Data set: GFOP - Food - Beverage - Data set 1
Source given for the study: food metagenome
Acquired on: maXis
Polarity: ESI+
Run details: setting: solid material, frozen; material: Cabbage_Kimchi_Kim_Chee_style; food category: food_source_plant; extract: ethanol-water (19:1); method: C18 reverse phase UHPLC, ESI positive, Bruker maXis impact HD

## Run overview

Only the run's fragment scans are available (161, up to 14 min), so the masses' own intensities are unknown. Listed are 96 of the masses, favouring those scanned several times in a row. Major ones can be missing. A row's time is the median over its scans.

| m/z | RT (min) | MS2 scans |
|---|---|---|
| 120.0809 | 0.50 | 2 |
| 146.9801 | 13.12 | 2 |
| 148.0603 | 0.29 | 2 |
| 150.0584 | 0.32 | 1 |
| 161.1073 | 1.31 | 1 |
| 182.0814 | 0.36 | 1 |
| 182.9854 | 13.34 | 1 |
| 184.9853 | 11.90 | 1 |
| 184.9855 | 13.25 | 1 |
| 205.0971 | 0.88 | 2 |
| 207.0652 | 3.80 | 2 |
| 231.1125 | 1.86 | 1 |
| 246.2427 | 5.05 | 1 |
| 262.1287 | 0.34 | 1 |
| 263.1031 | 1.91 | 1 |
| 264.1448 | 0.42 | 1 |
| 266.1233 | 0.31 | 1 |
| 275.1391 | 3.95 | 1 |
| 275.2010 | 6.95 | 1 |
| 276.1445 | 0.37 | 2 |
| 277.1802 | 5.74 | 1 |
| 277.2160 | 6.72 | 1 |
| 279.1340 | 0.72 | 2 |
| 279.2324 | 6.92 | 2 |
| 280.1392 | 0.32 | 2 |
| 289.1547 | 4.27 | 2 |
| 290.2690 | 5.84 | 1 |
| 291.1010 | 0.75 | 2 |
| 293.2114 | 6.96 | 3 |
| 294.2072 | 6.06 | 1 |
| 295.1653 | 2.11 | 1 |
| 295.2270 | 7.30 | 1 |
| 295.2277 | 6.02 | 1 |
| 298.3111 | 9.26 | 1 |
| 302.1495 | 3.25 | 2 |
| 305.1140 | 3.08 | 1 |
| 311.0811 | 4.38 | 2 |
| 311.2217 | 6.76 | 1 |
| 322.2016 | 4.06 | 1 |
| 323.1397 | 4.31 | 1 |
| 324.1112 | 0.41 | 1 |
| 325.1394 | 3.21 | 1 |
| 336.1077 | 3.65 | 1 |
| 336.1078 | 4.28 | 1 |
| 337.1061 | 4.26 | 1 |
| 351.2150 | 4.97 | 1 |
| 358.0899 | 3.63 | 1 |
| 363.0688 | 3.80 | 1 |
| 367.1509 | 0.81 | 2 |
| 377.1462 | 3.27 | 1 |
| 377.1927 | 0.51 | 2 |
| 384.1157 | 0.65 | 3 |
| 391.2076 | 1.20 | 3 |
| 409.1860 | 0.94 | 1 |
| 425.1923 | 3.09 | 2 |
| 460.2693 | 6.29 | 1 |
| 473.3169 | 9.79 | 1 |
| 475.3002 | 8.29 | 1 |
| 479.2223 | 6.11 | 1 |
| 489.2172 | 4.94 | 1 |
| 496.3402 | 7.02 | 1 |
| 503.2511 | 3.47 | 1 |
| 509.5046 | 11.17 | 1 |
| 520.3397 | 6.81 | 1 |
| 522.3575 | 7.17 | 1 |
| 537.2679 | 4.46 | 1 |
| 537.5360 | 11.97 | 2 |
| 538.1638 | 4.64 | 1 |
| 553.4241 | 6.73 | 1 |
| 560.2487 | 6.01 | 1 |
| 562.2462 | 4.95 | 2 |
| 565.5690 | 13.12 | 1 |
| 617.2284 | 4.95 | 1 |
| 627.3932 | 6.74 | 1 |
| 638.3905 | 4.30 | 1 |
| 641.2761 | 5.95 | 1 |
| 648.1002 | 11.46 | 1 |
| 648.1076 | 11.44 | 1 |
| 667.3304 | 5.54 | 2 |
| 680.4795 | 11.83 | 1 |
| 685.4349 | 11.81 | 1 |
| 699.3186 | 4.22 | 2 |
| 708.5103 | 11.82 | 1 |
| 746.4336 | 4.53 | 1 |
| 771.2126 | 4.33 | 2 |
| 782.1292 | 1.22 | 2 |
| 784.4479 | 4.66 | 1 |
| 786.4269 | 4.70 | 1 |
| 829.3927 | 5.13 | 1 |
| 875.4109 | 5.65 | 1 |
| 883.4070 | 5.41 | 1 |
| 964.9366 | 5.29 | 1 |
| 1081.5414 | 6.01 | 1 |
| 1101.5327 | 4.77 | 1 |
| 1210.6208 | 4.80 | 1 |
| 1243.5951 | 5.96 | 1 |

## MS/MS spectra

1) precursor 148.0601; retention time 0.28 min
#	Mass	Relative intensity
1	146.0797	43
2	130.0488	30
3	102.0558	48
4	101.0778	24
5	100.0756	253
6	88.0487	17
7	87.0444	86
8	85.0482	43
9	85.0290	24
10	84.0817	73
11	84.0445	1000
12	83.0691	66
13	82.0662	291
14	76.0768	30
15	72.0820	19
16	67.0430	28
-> Likely glutamic acid, NC(CCC(=O)O)C(=O)O (C5H9NO4, [M+H]+). Class: Carboxylic acids and derivatives. A better scan would help confirm this.
Annotated peaks:
102.0558 = C4H8NO2+ loss of CH2O2
87.0444 = C4H7O2+ loss of CH3NO2
84.0445 = C4H6NO+ loss of CH2O2 + H2O
Candidates for C5H9NO4 [M+H]+, with the chance of each:
glutamic acid, NC(CCC(=O)O)C(=O)O: 0.87
something else: 0.13

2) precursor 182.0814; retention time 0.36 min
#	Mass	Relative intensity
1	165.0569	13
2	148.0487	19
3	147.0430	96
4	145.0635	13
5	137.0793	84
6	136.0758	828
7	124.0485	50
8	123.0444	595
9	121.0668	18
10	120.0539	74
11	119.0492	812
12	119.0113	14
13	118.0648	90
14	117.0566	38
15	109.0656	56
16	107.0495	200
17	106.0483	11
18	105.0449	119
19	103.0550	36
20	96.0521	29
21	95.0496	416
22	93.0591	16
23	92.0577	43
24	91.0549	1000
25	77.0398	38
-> Neutral formula C9H11NO3 ([M+H]+); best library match Tyrosine, SMILES NC(Cc1ccc(O)cc1)C(=O)O. (Carboxylic acids and derivatives).
Annotated peaks:
136.0758 = C8H10NO+ tyrosine immonium
123.0444 = C7H7O2+ loss of C2H5NO
119.0492 = C8H7O+ loss of CH5NO2
118.0648 = C8H8N+ loss of CH2O2 + H2O
109.0656 = C7H9O+ from *Cc1ccc(O)cc1
107.0495 = C7H7O+ hydroxybenzyl
103.0550 = C8H7+ loss of CH5NO3
95.0496 = C6H7O+ from *c1ccc(O)cc1
91.0549 = C7H7+ benzyl/tropylium

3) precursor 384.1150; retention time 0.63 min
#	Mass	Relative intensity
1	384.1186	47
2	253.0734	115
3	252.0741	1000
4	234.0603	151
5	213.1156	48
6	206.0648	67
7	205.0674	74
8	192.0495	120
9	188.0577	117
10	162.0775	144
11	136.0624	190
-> C14H17N5O8, seen as [M+H]+. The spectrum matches S-N6-succinyladenosine, O=C(O)CC(Nc1ncnc2c1ncn2C1OC(CO)C(O)C1O)C(=O)O (MSI level 2). Class: Purine nucleosides.
Annotated peaks:
384.1186 = precursor
234.0603 = C8H12NO7+
192.0495 = C6H10NO6+
162.0775 = C7H8N5+
136.0624 = C5H6N5+ protonated adenine

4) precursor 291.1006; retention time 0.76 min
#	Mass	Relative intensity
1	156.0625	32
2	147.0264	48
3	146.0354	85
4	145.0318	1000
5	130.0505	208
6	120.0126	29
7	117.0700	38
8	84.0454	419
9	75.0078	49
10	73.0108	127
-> Likely Glutamyl-S-allylcysteine, C=CCSCC(NC(=O)CCC(N)C(=O)O)C(=O)O (C11H18N2O5S, [M+H]+). Class: Carboxylic acids and derivatives.
Annotated peaks:
147.0264 = C9H7S+
145.0318 = C6H9O2S+ from *C(CSCC=C)C(=O)O
130.0505 = C5H8NO3+ from *C(=O)CCC(N)C(=O)O
84.0454 = C4H6NO+
75.0078 = C2H3O3+
73.0108 = C3H5S+
Candidates for C11H18N2O5S [M+H]+, with the chance of each:
Glutamyl-S-allylcysteine, C=CCSCC(NC(=O)CCC(N)C(=O)O)C(=O)O: 0.83
something else: 0.17

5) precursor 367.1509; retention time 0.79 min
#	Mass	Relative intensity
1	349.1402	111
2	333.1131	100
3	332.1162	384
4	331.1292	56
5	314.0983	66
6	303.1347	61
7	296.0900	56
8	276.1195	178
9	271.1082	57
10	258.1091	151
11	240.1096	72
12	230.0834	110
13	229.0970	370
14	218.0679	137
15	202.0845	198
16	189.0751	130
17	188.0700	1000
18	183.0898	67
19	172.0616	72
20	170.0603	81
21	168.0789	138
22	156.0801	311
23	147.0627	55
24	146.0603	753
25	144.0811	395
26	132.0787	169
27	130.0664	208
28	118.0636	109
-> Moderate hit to 1-beta-D-Glucopyranosyl-L-tryptophan, NC(Cc1cn(C2OC(CO)C(O)C(O)C2O)c2ccccc12)C(=O)O; C17H22N2O7 as [M+H]+. The formula is firmer than the structure. (Nucleoside and nucleotide analogues).
Annotated peaks:
303.1347 = C16H19N2O4+ loss of CH2O2 + H2O
258.1091 = C12H18O6+•
230.0834 = C16H10N2+•
229.0970 = C13H13N2O2+
218.0679 = C11H10N2O3+•
188.0700 = C11H10NO2+
170.0603 = C11H8NO+
168.0789 = C9H12O3+•
156.0801 = C11H10N+
146.0603 = C9H8NO+
144.0811 = C10H10N+

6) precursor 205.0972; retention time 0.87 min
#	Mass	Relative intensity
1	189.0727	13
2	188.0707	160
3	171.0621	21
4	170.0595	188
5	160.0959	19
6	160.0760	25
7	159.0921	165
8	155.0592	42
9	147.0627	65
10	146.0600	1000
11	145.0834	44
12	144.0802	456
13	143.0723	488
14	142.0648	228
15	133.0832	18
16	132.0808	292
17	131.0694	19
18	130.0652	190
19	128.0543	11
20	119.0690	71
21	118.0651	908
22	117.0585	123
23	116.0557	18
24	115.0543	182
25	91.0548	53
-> Neutral formula C11H12N2O2 ([M+H]+); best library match Tryptophan, SMILES NC(Cc1c[nH]c2ccccc12)C(=O)O. (Organoheterocyclic compounds > Indoles and derivatives).
Annotated peaks:
188.0707 = C11H10NO2+ loss of NH3
170.0595 = C11H8NO+ loss of H2O + NH3
159.0921 = C10H11N2+ tryptophan immonium
146.0600 = C9H8NO+ loss of C2H5NO
144.0802 = C10H10N+ loss of CH3NO2
143.0723 = C10H9N+•
142.0648 = C10H8N+ loss of CH5NO2
132.0808 = C9H10N+ from *Cc1c[nH]c2ccccc12
130.0652 = C9H8N+ indolylmethyl (quinolinium)
118.0651 = C8H8N+ from *c1c[nH]c2ccccc12
115.0543 = C9H7+ loss of C2H6N2O2
91.0548 = C7H7+

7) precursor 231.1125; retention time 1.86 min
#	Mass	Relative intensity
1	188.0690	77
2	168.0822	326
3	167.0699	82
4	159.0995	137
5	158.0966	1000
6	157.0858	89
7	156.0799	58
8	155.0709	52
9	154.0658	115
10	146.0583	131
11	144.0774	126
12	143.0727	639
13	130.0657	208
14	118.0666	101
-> [M+H]+, C13H14N2O2, CC1NC(C(=O)O)Cc2c1[nH]c1ccccc21, Tetrahydroharman-3-carboxylic acid [level 2]. Class: Harmala alkaloids.
Annotated peaks:
158.0966 = C11H12N+ loss of C2H3NO2
156.0799 = C11H10N+ loss of C2H5NO2
154.0658 = C11H8N+ loss of C2H7NO2
143.0727 = C10H9N+•
130.0657 = C9H8N+ indolylmethyl (quinolinium)

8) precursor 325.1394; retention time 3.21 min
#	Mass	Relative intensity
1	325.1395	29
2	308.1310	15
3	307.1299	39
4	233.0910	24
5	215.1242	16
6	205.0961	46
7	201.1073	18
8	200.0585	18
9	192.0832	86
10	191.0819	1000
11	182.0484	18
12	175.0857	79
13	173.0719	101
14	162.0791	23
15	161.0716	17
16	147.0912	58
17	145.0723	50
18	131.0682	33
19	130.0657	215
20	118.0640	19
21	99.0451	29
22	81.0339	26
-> Likely Quinoxalinedione + 2Methyl +, Cc1cc2[nH]c(=O)c(=O)n(CC(O)C(O)C(O)CO)c2cc1C (C15H20N2O6, [M+H]+). Class: Diazanaphthalenes.
Annotated peaks:
325.1395 = precursor
191.0819 = C10H11N2O2+ from *n1c(=O)c(=O)[nH]c2cc(C)c(C)cc21
175.0857 = C10H11N2O+
173.0719 = C10H9N2O+
147.0912 = C9H11N2+
130.0657 = C9H8N+
Candidates for C15H20N2O6 [M+H]+, with the chance of each:
Quinoxalinedione + 2Methyl +, Cc1cc2[nH]c(=O)c(=O)n(CC(O)C(O)C(O)CO)c2cc1C: 0.77
Cc1cc2[nH]c(=O)c(=O)[nH]c2c(CC(O)C(O)C(O)CO)c1C: 0.05
something else: 0.18

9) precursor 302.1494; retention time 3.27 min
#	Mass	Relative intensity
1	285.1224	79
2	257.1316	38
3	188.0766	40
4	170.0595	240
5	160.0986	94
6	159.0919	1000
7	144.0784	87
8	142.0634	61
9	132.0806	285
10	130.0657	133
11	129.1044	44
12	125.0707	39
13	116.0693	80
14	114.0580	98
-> C16H19N3O3, [M+H]+: trp-pro or an isomer (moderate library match). NC(Cc1c[nH]c2ccccc12)C(=O)N1CCCC1C(=O)O. Compound class: Organic acids and derivatives > Carboxylic acids and derivatives.
Annotated peaks:
285.1224 = C16H17N2O3+ loss of NH3
170.0595 = C11H8NO+
159.0919 = C10H11N2+
132.0806 = C9H10N+

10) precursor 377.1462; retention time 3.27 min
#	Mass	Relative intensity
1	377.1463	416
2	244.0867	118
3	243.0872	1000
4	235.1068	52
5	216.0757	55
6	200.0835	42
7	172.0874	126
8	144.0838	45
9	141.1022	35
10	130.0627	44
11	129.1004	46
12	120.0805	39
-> Riboflavin, Cc1cc2nc3c(=O)[nH]c(=O)nc-3n(CC(O)C(O)C(O)CO)c2cc1C; C17H20N4O6, [M+H]+. No standard was run. Class: Pteridines and derivatives.
Annotated peaks:
377.1463 = precursor
244.0867 = C16H10N3+
235.1068 = C12H15N2O3+
172.0874 = C10H10N3+
Candidates for C17H20N4O6 [M+H]+, with the chance of each:
Riboflavin, Cc1cc2nc3c(=O)[nH]c(=O)nc-3n(CC(O)C(O)C(O)CO)c2cc1C: 0.93
something else: 0.07

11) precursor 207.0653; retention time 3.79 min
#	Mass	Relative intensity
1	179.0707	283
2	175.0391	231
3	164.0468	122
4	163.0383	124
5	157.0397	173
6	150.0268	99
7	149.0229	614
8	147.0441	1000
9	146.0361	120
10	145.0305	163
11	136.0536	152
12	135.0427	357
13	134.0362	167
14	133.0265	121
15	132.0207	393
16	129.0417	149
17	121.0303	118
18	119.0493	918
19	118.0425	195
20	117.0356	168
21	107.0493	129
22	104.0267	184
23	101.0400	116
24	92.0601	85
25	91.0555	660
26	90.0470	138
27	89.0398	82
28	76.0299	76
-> [M+H-H2O]+ of C11H12O5; probably Sinapic acid, COc1cc(C=CC(=O)O)cc(OC)c1O or a near isomer. Class: Cinnamic acids and derivatives.
Annotated peaks:
179.0707 = C10H11O3+ loss of CO
175.0391 = C10H7O3+ loss of CH4O
164.0468 = C9H8O3+•
163.0383 = C9H7O3+ loss of C2H4O
149.0229 = C8H5O3+ loss of C3H6O
147.0441 = C9H7O2+ loss of C2H4O2
146.0361 = C9H6O2+•
134.0362 = C8H6O2+•
119.0493 = C8H7O+ loss of C3H4O3
107.0493 = C7H7O+
90.0470 = C7H6+•
Candidates for C11H12O5 [M+H-H2O]+, with the chance of each:
Sinapic acid, COc1cc(C=CC(=O)O)cc(OC)c1O: 0.40
something else: 0.60

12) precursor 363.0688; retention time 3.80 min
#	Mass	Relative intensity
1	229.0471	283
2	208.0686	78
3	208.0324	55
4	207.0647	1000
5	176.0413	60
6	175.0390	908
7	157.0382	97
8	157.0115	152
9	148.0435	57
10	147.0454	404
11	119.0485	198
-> Likely Sinapoyl malate, COc1cc(C=CC(=O)OC(CC(=O)O)C(=O)O)cc(OC)c1O (C15H16O9, [M+Na]+). Class: Cinnamic acids and derivatives.
Annotated peaks:
229.0471 = C11H10NaO4+
207.0647 = C11H11O4+ from *C(=O)C=Cc1cc(OC)c(O)c(OC)c1
175.0390 = C10H7O3+
157.0115 = C4H6NaO5+
119.0485 = C8H7O+
Candidates for C15H16O9 [M+Na]+, with the chance of each:
Sinapoyl malate, COc1cc(C=CC(=O)OC(CC(=O)O)C(=O)O)cc(OC)c1O: 0.73
COc1cc(C=CC(=O)OC(=O)C(O)CC(=O)O)cc(OC)c1O: 0.06
something else: 0.21

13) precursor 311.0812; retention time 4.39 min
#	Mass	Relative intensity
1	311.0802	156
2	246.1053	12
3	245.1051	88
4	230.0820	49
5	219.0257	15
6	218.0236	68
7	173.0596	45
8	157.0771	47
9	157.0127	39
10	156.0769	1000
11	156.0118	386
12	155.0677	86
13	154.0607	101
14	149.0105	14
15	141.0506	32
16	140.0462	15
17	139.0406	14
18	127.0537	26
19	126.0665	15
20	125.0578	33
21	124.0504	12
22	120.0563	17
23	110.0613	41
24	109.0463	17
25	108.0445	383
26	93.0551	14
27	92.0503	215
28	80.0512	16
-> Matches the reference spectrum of Sulfadimethoxine. Formula C12H14N4O4S, ion [M+H]+, structure COc1cc(NS(=O)(=O)c2ccc(N)cc2)nc(OC)n1. Could also be Sulfadoxine (COc1ncnc(NS(=O)(=O)c2ccc(N)cc2)c1OC). (Benzene and substituted derivatives).
Annotated peaks:
311.0802 = precursor
218.0236 = C6H8N3O4S+ loss of C6H7N
156.0769 = C6H10N3O2+
156.0118 = C6H6NO2S+
154.0607 = C6H8N3O2+
127.0537 = C10H7+
126.0665 = C5H8N3O+
108.0445 = C6H6NO+
92.0503 = C6H6N+

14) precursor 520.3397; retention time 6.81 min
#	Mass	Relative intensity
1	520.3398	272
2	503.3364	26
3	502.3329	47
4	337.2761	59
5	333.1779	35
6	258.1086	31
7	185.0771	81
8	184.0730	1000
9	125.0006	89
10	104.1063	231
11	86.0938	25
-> lysophosphatidylcholine; LPC 18:2; C26H50NO7P; [M+H]+. The chain is known only by its carbons and double bonds.
Annotated peaks:
520.3398 = precursor
184.0730 = C5H15NO4P+
125.0006 = C2H6O4P+
104.1063 = C5H14NO+

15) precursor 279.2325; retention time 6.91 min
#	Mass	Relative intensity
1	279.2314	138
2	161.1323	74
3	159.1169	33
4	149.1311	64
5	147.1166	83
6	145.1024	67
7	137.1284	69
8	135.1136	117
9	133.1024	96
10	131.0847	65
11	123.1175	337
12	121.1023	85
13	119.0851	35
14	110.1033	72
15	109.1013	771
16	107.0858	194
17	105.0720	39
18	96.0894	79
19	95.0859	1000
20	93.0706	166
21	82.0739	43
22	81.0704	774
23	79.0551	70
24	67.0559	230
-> Probably FA 18:3, C18H30O2, as [M+H]+.
Annotated peaks:
279.2314 = precursor
161.1323 = C12H17+
147.1166 = C11H15+
131.0847 = C10H11+
123.1175 = C9H15+
109.1013 = C8H13+
107.0858 = C8H11+
95.0859 = C7H11+
93.0706 = C7H9+
81.0704 = C6H9+
79.0551 = C6H7+

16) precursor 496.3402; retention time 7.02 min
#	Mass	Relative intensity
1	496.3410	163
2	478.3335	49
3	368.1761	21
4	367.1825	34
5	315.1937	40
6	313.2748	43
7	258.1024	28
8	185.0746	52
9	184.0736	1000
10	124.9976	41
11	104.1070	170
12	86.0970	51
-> Fragments are those of a lysophosphatidylcholine. Mass fits LPC 16:0, C24H50NO7P, as [M+H]+. The spectrum gives chain length, not branching or attachment site.
Annotated peaks:
496.3410 = precursor
313.2748 = C19H37O3+
184.0736 = C5H15NO4P+
104.1070 = C5H14NO+
86.0970 = C5H12N+

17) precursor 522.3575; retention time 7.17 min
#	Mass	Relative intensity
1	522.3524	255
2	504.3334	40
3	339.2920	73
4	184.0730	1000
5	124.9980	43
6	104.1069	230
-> lysophosphatidylcholine; LPC 18:1; C26H52NO7P; [M+H]+.
Annotated peaks:
522.3524 = precursor
184.0730 = C5H15NO4P+
104.1069 = C5H14NO+

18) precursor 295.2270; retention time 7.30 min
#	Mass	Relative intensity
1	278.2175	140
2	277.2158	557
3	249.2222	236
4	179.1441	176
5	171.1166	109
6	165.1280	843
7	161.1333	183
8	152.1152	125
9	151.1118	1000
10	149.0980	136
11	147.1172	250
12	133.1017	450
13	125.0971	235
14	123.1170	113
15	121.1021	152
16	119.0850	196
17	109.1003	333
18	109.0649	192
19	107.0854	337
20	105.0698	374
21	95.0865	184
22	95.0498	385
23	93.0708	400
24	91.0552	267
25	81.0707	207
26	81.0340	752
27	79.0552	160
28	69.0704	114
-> Probably FA 18:3;O, C18H30O3, as [M+H]+.
Annotated peaks:
277.2158 = C18H29O2+ loss of H2O
249.2222 = C17H29O+ loss of CH2O2
179.1441 = C12H19O+
165.1280 = C11H17O+
161.1333 = C12H17+
151.1118 = C10H15O+
147.1172 = C11H15+
133.1017 = C10H13+
125.0971 = C8H13O+
123.1170 = C9H15+
121.1021 = C9H13+
119.0850 = C9H11+
109.1003 = C8H13+
109.0649 = C7H9O+
107.0854 = C8H11+
105.0698 = C8H9+
95.0865 = C7H11+
95.0498 = C6H7O+
93.0708 = C7H9+
91.0552 = C7H7+
81.0707 = C6H9+
81.0340 = C5H5O+
79.0552 = C6H7+
69.0704 = C5H9+

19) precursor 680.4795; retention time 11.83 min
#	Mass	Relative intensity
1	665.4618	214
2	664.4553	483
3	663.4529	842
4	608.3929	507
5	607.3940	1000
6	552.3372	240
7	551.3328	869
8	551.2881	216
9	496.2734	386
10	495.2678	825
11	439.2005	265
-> Likely Tris(2,4-di-tert-butylphenyl)phosphate, CC(C)(C)c1ccc(OP(=O)(Oc2ccc(C(C)(C)C)cc2C(C)(C)C)Oc2ccc(C(C)(C)C)cc2C(C)(C)C)c(C(C)(C)C)c1 (C42H63O4P, [M+NH4]+). Class: Organic phosphoric acids and derivatives.
Annotated peaks:
663.4529 = C42H64O4P+ loss of NH3
607.3940 = C38H56O4P+ loss of C4H11N
495.2678 = C30H40O4P+
Candidates for C42H63O4P [M+NH4]+, with the chance of each:
Tris(2,4-di-tert-butylphenyl)phosphate, CC(C)(C)c1ccc(OP(=O)(Oc2ccc(C(C)(C)C)cc2C(C)(C)C)Oc2ccc(C(C)(C)C)cc2C(C)(C)C)c(C(C)(C)C)c1: 0.80
something else: 0.20

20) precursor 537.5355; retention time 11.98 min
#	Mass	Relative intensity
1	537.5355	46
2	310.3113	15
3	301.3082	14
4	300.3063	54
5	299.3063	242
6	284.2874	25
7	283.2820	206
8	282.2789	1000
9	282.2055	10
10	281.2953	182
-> Tentatively N-[2-(hexadecanoylamino)ethyl]hexadecanamide, CCCCCCCCCCCCCCCC(=O)NCCNC(=O)CCCCCCCCCCCCCCC or a related isomer (C34H68N2O2, [M+H]+). Class: Fatty Acyls.
Annotated peaks:
537.5355 = precursor
299.3063 = C18H39N2O+
282.2789 = C18H36NO+
281.2953 = C18H37N2+

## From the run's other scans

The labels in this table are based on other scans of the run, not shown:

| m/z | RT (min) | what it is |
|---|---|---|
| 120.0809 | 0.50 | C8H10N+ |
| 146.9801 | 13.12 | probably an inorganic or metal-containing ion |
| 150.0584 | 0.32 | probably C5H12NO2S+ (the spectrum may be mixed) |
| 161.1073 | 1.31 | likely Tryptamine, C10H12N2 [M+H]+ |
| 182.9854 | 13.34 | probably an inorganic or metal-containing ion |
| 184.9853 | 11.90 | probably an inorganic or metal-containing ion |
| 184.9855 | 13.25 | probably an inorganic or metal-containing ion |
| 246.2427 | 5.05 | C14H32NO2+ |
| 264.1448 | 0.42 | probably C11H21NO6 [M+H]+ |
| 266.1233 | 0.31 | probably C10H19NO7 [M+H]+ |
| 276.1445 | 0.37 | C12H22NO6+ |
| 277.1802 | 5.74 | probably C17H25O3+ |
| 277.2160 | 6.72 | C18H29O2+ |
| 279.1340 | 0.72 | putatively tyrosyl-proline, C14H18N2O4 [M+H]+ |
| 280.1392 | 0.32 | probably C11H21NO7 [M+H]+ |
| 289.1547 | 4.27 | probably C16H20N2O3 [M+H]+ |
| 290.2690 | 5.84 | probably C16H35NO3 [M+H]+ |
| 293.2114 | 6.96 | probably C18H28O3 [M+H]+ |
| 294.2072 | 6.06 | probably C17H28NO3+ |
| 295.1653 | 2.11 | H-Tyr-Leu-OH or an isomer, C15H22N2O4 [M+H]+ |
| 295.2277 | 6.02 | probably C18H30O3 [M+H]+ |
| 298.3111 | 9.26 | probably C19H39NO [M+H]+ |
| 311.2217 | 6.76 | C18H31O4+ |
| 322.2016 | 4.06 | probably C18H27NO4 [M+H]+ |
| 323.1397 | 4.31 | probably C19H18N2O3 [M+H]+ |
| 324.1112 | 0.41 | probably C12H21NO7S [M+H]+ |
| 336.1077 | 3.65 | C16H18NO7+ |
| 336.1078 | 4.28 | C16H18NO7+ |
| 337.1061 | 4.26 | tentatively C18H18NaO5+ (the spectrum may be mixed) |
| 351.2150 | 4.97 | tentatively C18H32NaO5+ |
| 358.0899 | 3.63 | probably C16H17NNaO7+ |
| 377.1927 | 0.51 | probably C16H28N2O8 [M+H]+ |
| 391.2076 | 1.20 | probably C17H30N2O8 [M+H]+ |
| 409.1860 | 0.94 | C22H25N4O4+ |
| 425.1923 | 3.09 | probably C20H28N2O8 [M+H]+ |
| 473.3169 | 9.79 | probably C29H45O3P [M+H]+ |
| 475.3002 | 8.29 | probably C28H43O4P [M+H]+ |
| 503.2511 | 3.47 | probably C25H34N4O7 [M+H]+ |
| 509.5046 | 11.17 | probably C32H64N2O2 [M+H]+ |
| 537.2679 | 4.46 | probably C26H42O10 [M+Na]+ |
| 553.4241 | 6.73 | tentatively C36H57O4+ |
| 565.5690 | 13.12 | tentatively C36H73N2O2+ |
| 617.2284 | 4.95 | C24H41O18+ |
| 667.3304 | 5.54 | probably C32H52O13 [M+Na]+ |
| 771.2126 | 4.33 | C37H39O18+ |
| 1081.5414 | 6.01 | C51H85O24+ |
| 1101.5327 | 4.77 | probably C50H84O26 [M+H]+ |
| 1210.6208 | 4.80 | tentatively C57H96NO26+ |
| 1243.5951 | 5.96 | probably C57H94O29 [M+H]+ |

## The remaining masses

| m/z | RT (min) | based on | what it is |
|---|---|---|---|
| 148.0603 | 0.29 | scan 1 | likely glutamic acid, C5H9NO4 [M+H]+ |
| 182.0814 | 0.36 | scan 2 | putatively Tyrosine, C9H11NO3 [M+H]+ |
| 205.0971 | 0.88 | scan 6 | putatively Tryptophan, C11H12N2O2 [M+H]+ |
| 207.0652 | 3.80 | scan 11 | likely Sinapic acid or an isomer, C11H12O5 [M+H-H2O]+ |
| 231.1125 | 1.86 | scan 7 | putatively Tetrahydroharman-3-carboxylic acid, C13H14N2O2 [M+H]+ |
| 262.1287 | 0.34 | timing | probably [M+H-H2O]+ of the molecule that gives 280.1392 (C11H21NO7) |
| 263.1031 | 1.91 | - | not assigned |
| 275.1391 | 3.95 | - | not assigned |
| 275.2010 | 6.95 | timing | probably [M+H-H2O]+ of the molecule that gives 293.2114 (C18H28O3) |
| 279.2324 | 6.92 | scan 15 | likely FA 18:3, C18H30O2 [M+H]+ |
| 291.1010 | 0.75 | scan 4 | likely Glutamyl-S-allylcysteine, C11H18N2O5S [M+H]+ |
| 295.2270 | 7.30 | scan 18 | likely FA 18:3;O, C18H30O3 [M+H]+ |
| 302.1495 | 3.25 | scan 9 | tentatively trp-pro or an isomer, C16H19N3O3 [M+H]+ |
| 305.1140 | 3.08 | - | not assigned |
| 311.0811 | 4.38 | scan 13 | putatively Sulfadimethoxine or an isomer, C12H14N4O4S [M+H]+, often an added standard |
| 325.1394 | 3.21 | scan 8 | likely Quinoxalinedione + 2Methyl +, C15H20N2O6 [M+H]+ |
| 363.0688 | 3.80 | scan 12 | likely Sinapoyl malate, C15H16O9 [M+Na]+ |
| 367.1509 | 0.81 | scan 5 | tentatively 1-beta-D-Glucopyranosyl-L-tryptophan or an isomer, C17H22N2O7 [M+H]+ |
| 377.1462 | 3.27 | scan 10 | Riboflavin, C17H20N4O6 [M+H]+ |
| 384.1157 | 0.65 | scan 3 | putatively S-N6-succinyladenosine, C14H17N5O8 [M+H]+ |
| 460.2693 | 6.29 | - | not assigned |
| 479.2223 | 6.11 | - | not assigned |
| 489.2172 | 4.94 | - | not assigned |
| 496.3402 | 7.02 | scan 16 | LPC 16:0, C24H50NO7P [M+H]+ |
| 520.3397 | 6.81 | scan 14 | LPC 18:2, C26H50NO7P [M+H]+ |
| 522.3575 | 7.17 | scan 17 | LPC 18:1, C26H52NO7P [M+H]+ |
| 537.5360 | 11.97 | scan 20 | tentatively N-[2-(hexadecanoylamino)ethyl]hexadecanamide or an isomer, C34H68N2O2 [M+H]+, usually a lab contaminant |
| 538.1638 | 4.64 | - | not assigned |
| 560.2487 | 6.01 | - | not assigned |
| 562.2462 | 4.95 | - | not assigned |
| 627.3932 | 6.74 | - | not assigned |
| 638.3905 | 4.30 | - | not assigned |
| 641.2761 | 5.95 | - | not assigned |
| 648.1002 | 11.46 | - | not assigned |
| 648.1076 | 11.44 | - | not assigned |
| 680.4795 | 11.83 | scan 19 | likely Tris(2,4-di-tert-butylphenyl)phosphate, C42H63O4P [M+NH4]+, usually a lab contaminant |
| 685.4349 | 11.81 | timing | probably [M+Na]+ of the molecule that gives 680.4795 (likely Tris(2,4-di-tert-butylphenyl)phosphate), usually a lab contaminant |
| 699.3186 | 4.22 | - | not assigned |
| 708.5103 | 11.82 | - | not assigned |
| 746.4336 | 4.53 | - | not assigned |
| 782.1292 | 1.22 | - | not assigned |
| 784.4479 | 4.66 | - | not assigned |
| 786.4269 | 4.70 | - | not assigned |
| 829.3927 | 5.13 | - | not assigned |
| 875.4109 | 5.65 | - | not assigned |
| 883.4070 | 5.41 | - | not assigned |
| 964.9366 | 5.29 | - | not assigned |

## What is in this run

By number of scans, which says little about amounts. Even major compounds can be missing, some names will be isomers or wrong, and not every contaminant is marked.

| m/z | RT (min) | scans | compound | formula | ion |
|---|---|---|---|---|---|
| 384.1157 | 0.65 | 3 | putatively S-N6-succinyladenosine | C14H17N5O8 | [M+H]+ |
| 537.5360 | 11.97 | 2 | tentatively N-[2-(hexadecanoylamino)ethyl]hexadecanamide or an isomer, usually a lab contaminant | C34H68N2O2 | [M+H]+ |
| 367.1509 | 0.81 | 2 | tentatively 1-beta-D-Glucopyranosyl-L-tryptophan or an isomer | C17H22N2O7 | [M+H]+ |
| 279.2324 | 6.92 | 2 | likely FA 18:3 | C18H30O2 | [M+H]+ |
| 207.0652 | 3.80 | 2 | likely Sinapic acid or an isomer | C11H12O5 | [M+H-H2O]+ |
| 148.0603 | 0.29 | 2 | likely glutamic acid | C5H9NO4 | [M+H]+ |
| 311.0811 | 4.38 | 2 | putatively Sulfadimethoxine or an isomer, often an added standard | C12H14N4O4S | [M+H]+ |
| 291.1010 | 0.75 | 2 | likely Glutamyl-S-allylcysteine | C11H18N2O5S | [M+H]+ |
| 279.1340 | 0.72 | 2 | putatively tyrosyl-proline | C14H18N2O4 | [M+H]+ |
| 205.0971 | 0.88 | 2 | putatively Tryptophan | C11H12N2O2 | [M+H]+ |
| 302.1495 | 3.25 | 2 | tentatively trp-pro or an isomer | C16H19N3O3 | [M+H]+ |
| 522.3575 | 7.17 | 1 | LPC 18:1 | C26H52NO7P | [M+H]+ |
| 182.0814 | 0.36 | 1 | putatively Tyrosine | C9H11NO3 | [M+H]+ |
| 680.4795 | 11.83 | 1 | likely Tris(2,4-di-tert-butylphenyl)phosphate, usually a lab contaminant | C42H63O4P | [M+NH4]+ |
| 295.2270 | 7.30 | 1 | likely FA 18:3;O | C18H30O3 | [M+H]+ |
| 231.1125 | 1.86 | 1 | putatively Tetrahydroharman-3-carboxylic acid | C13H14N2O2 | [M+H]+ |
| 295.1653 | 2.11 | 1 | H-Tyr-Leu-OH or an isomer | C15H22N2O4 | [M+H]+ |
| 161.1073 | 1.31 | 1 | likely Tryptamine | C10H12N2 | [M+H]+ |
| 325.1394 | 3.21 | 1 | likely Quinoxalinedione + 2Methyl + | C15H20N2O6 | [M+H]+ |
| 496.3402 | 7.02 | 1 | LPC 16:0 | C24H50NO7P | [M+H]+ |
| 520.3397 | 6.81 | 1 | LPC 18:2 | C26H50NO7P | [M+H]+ |
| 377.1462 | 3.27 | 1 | Riboflavin | C17H20N4O6 | [M+H]+ |
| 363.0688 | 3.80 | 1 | likely Sinapoyl malate | C15H16O9 | [M+Na]+ |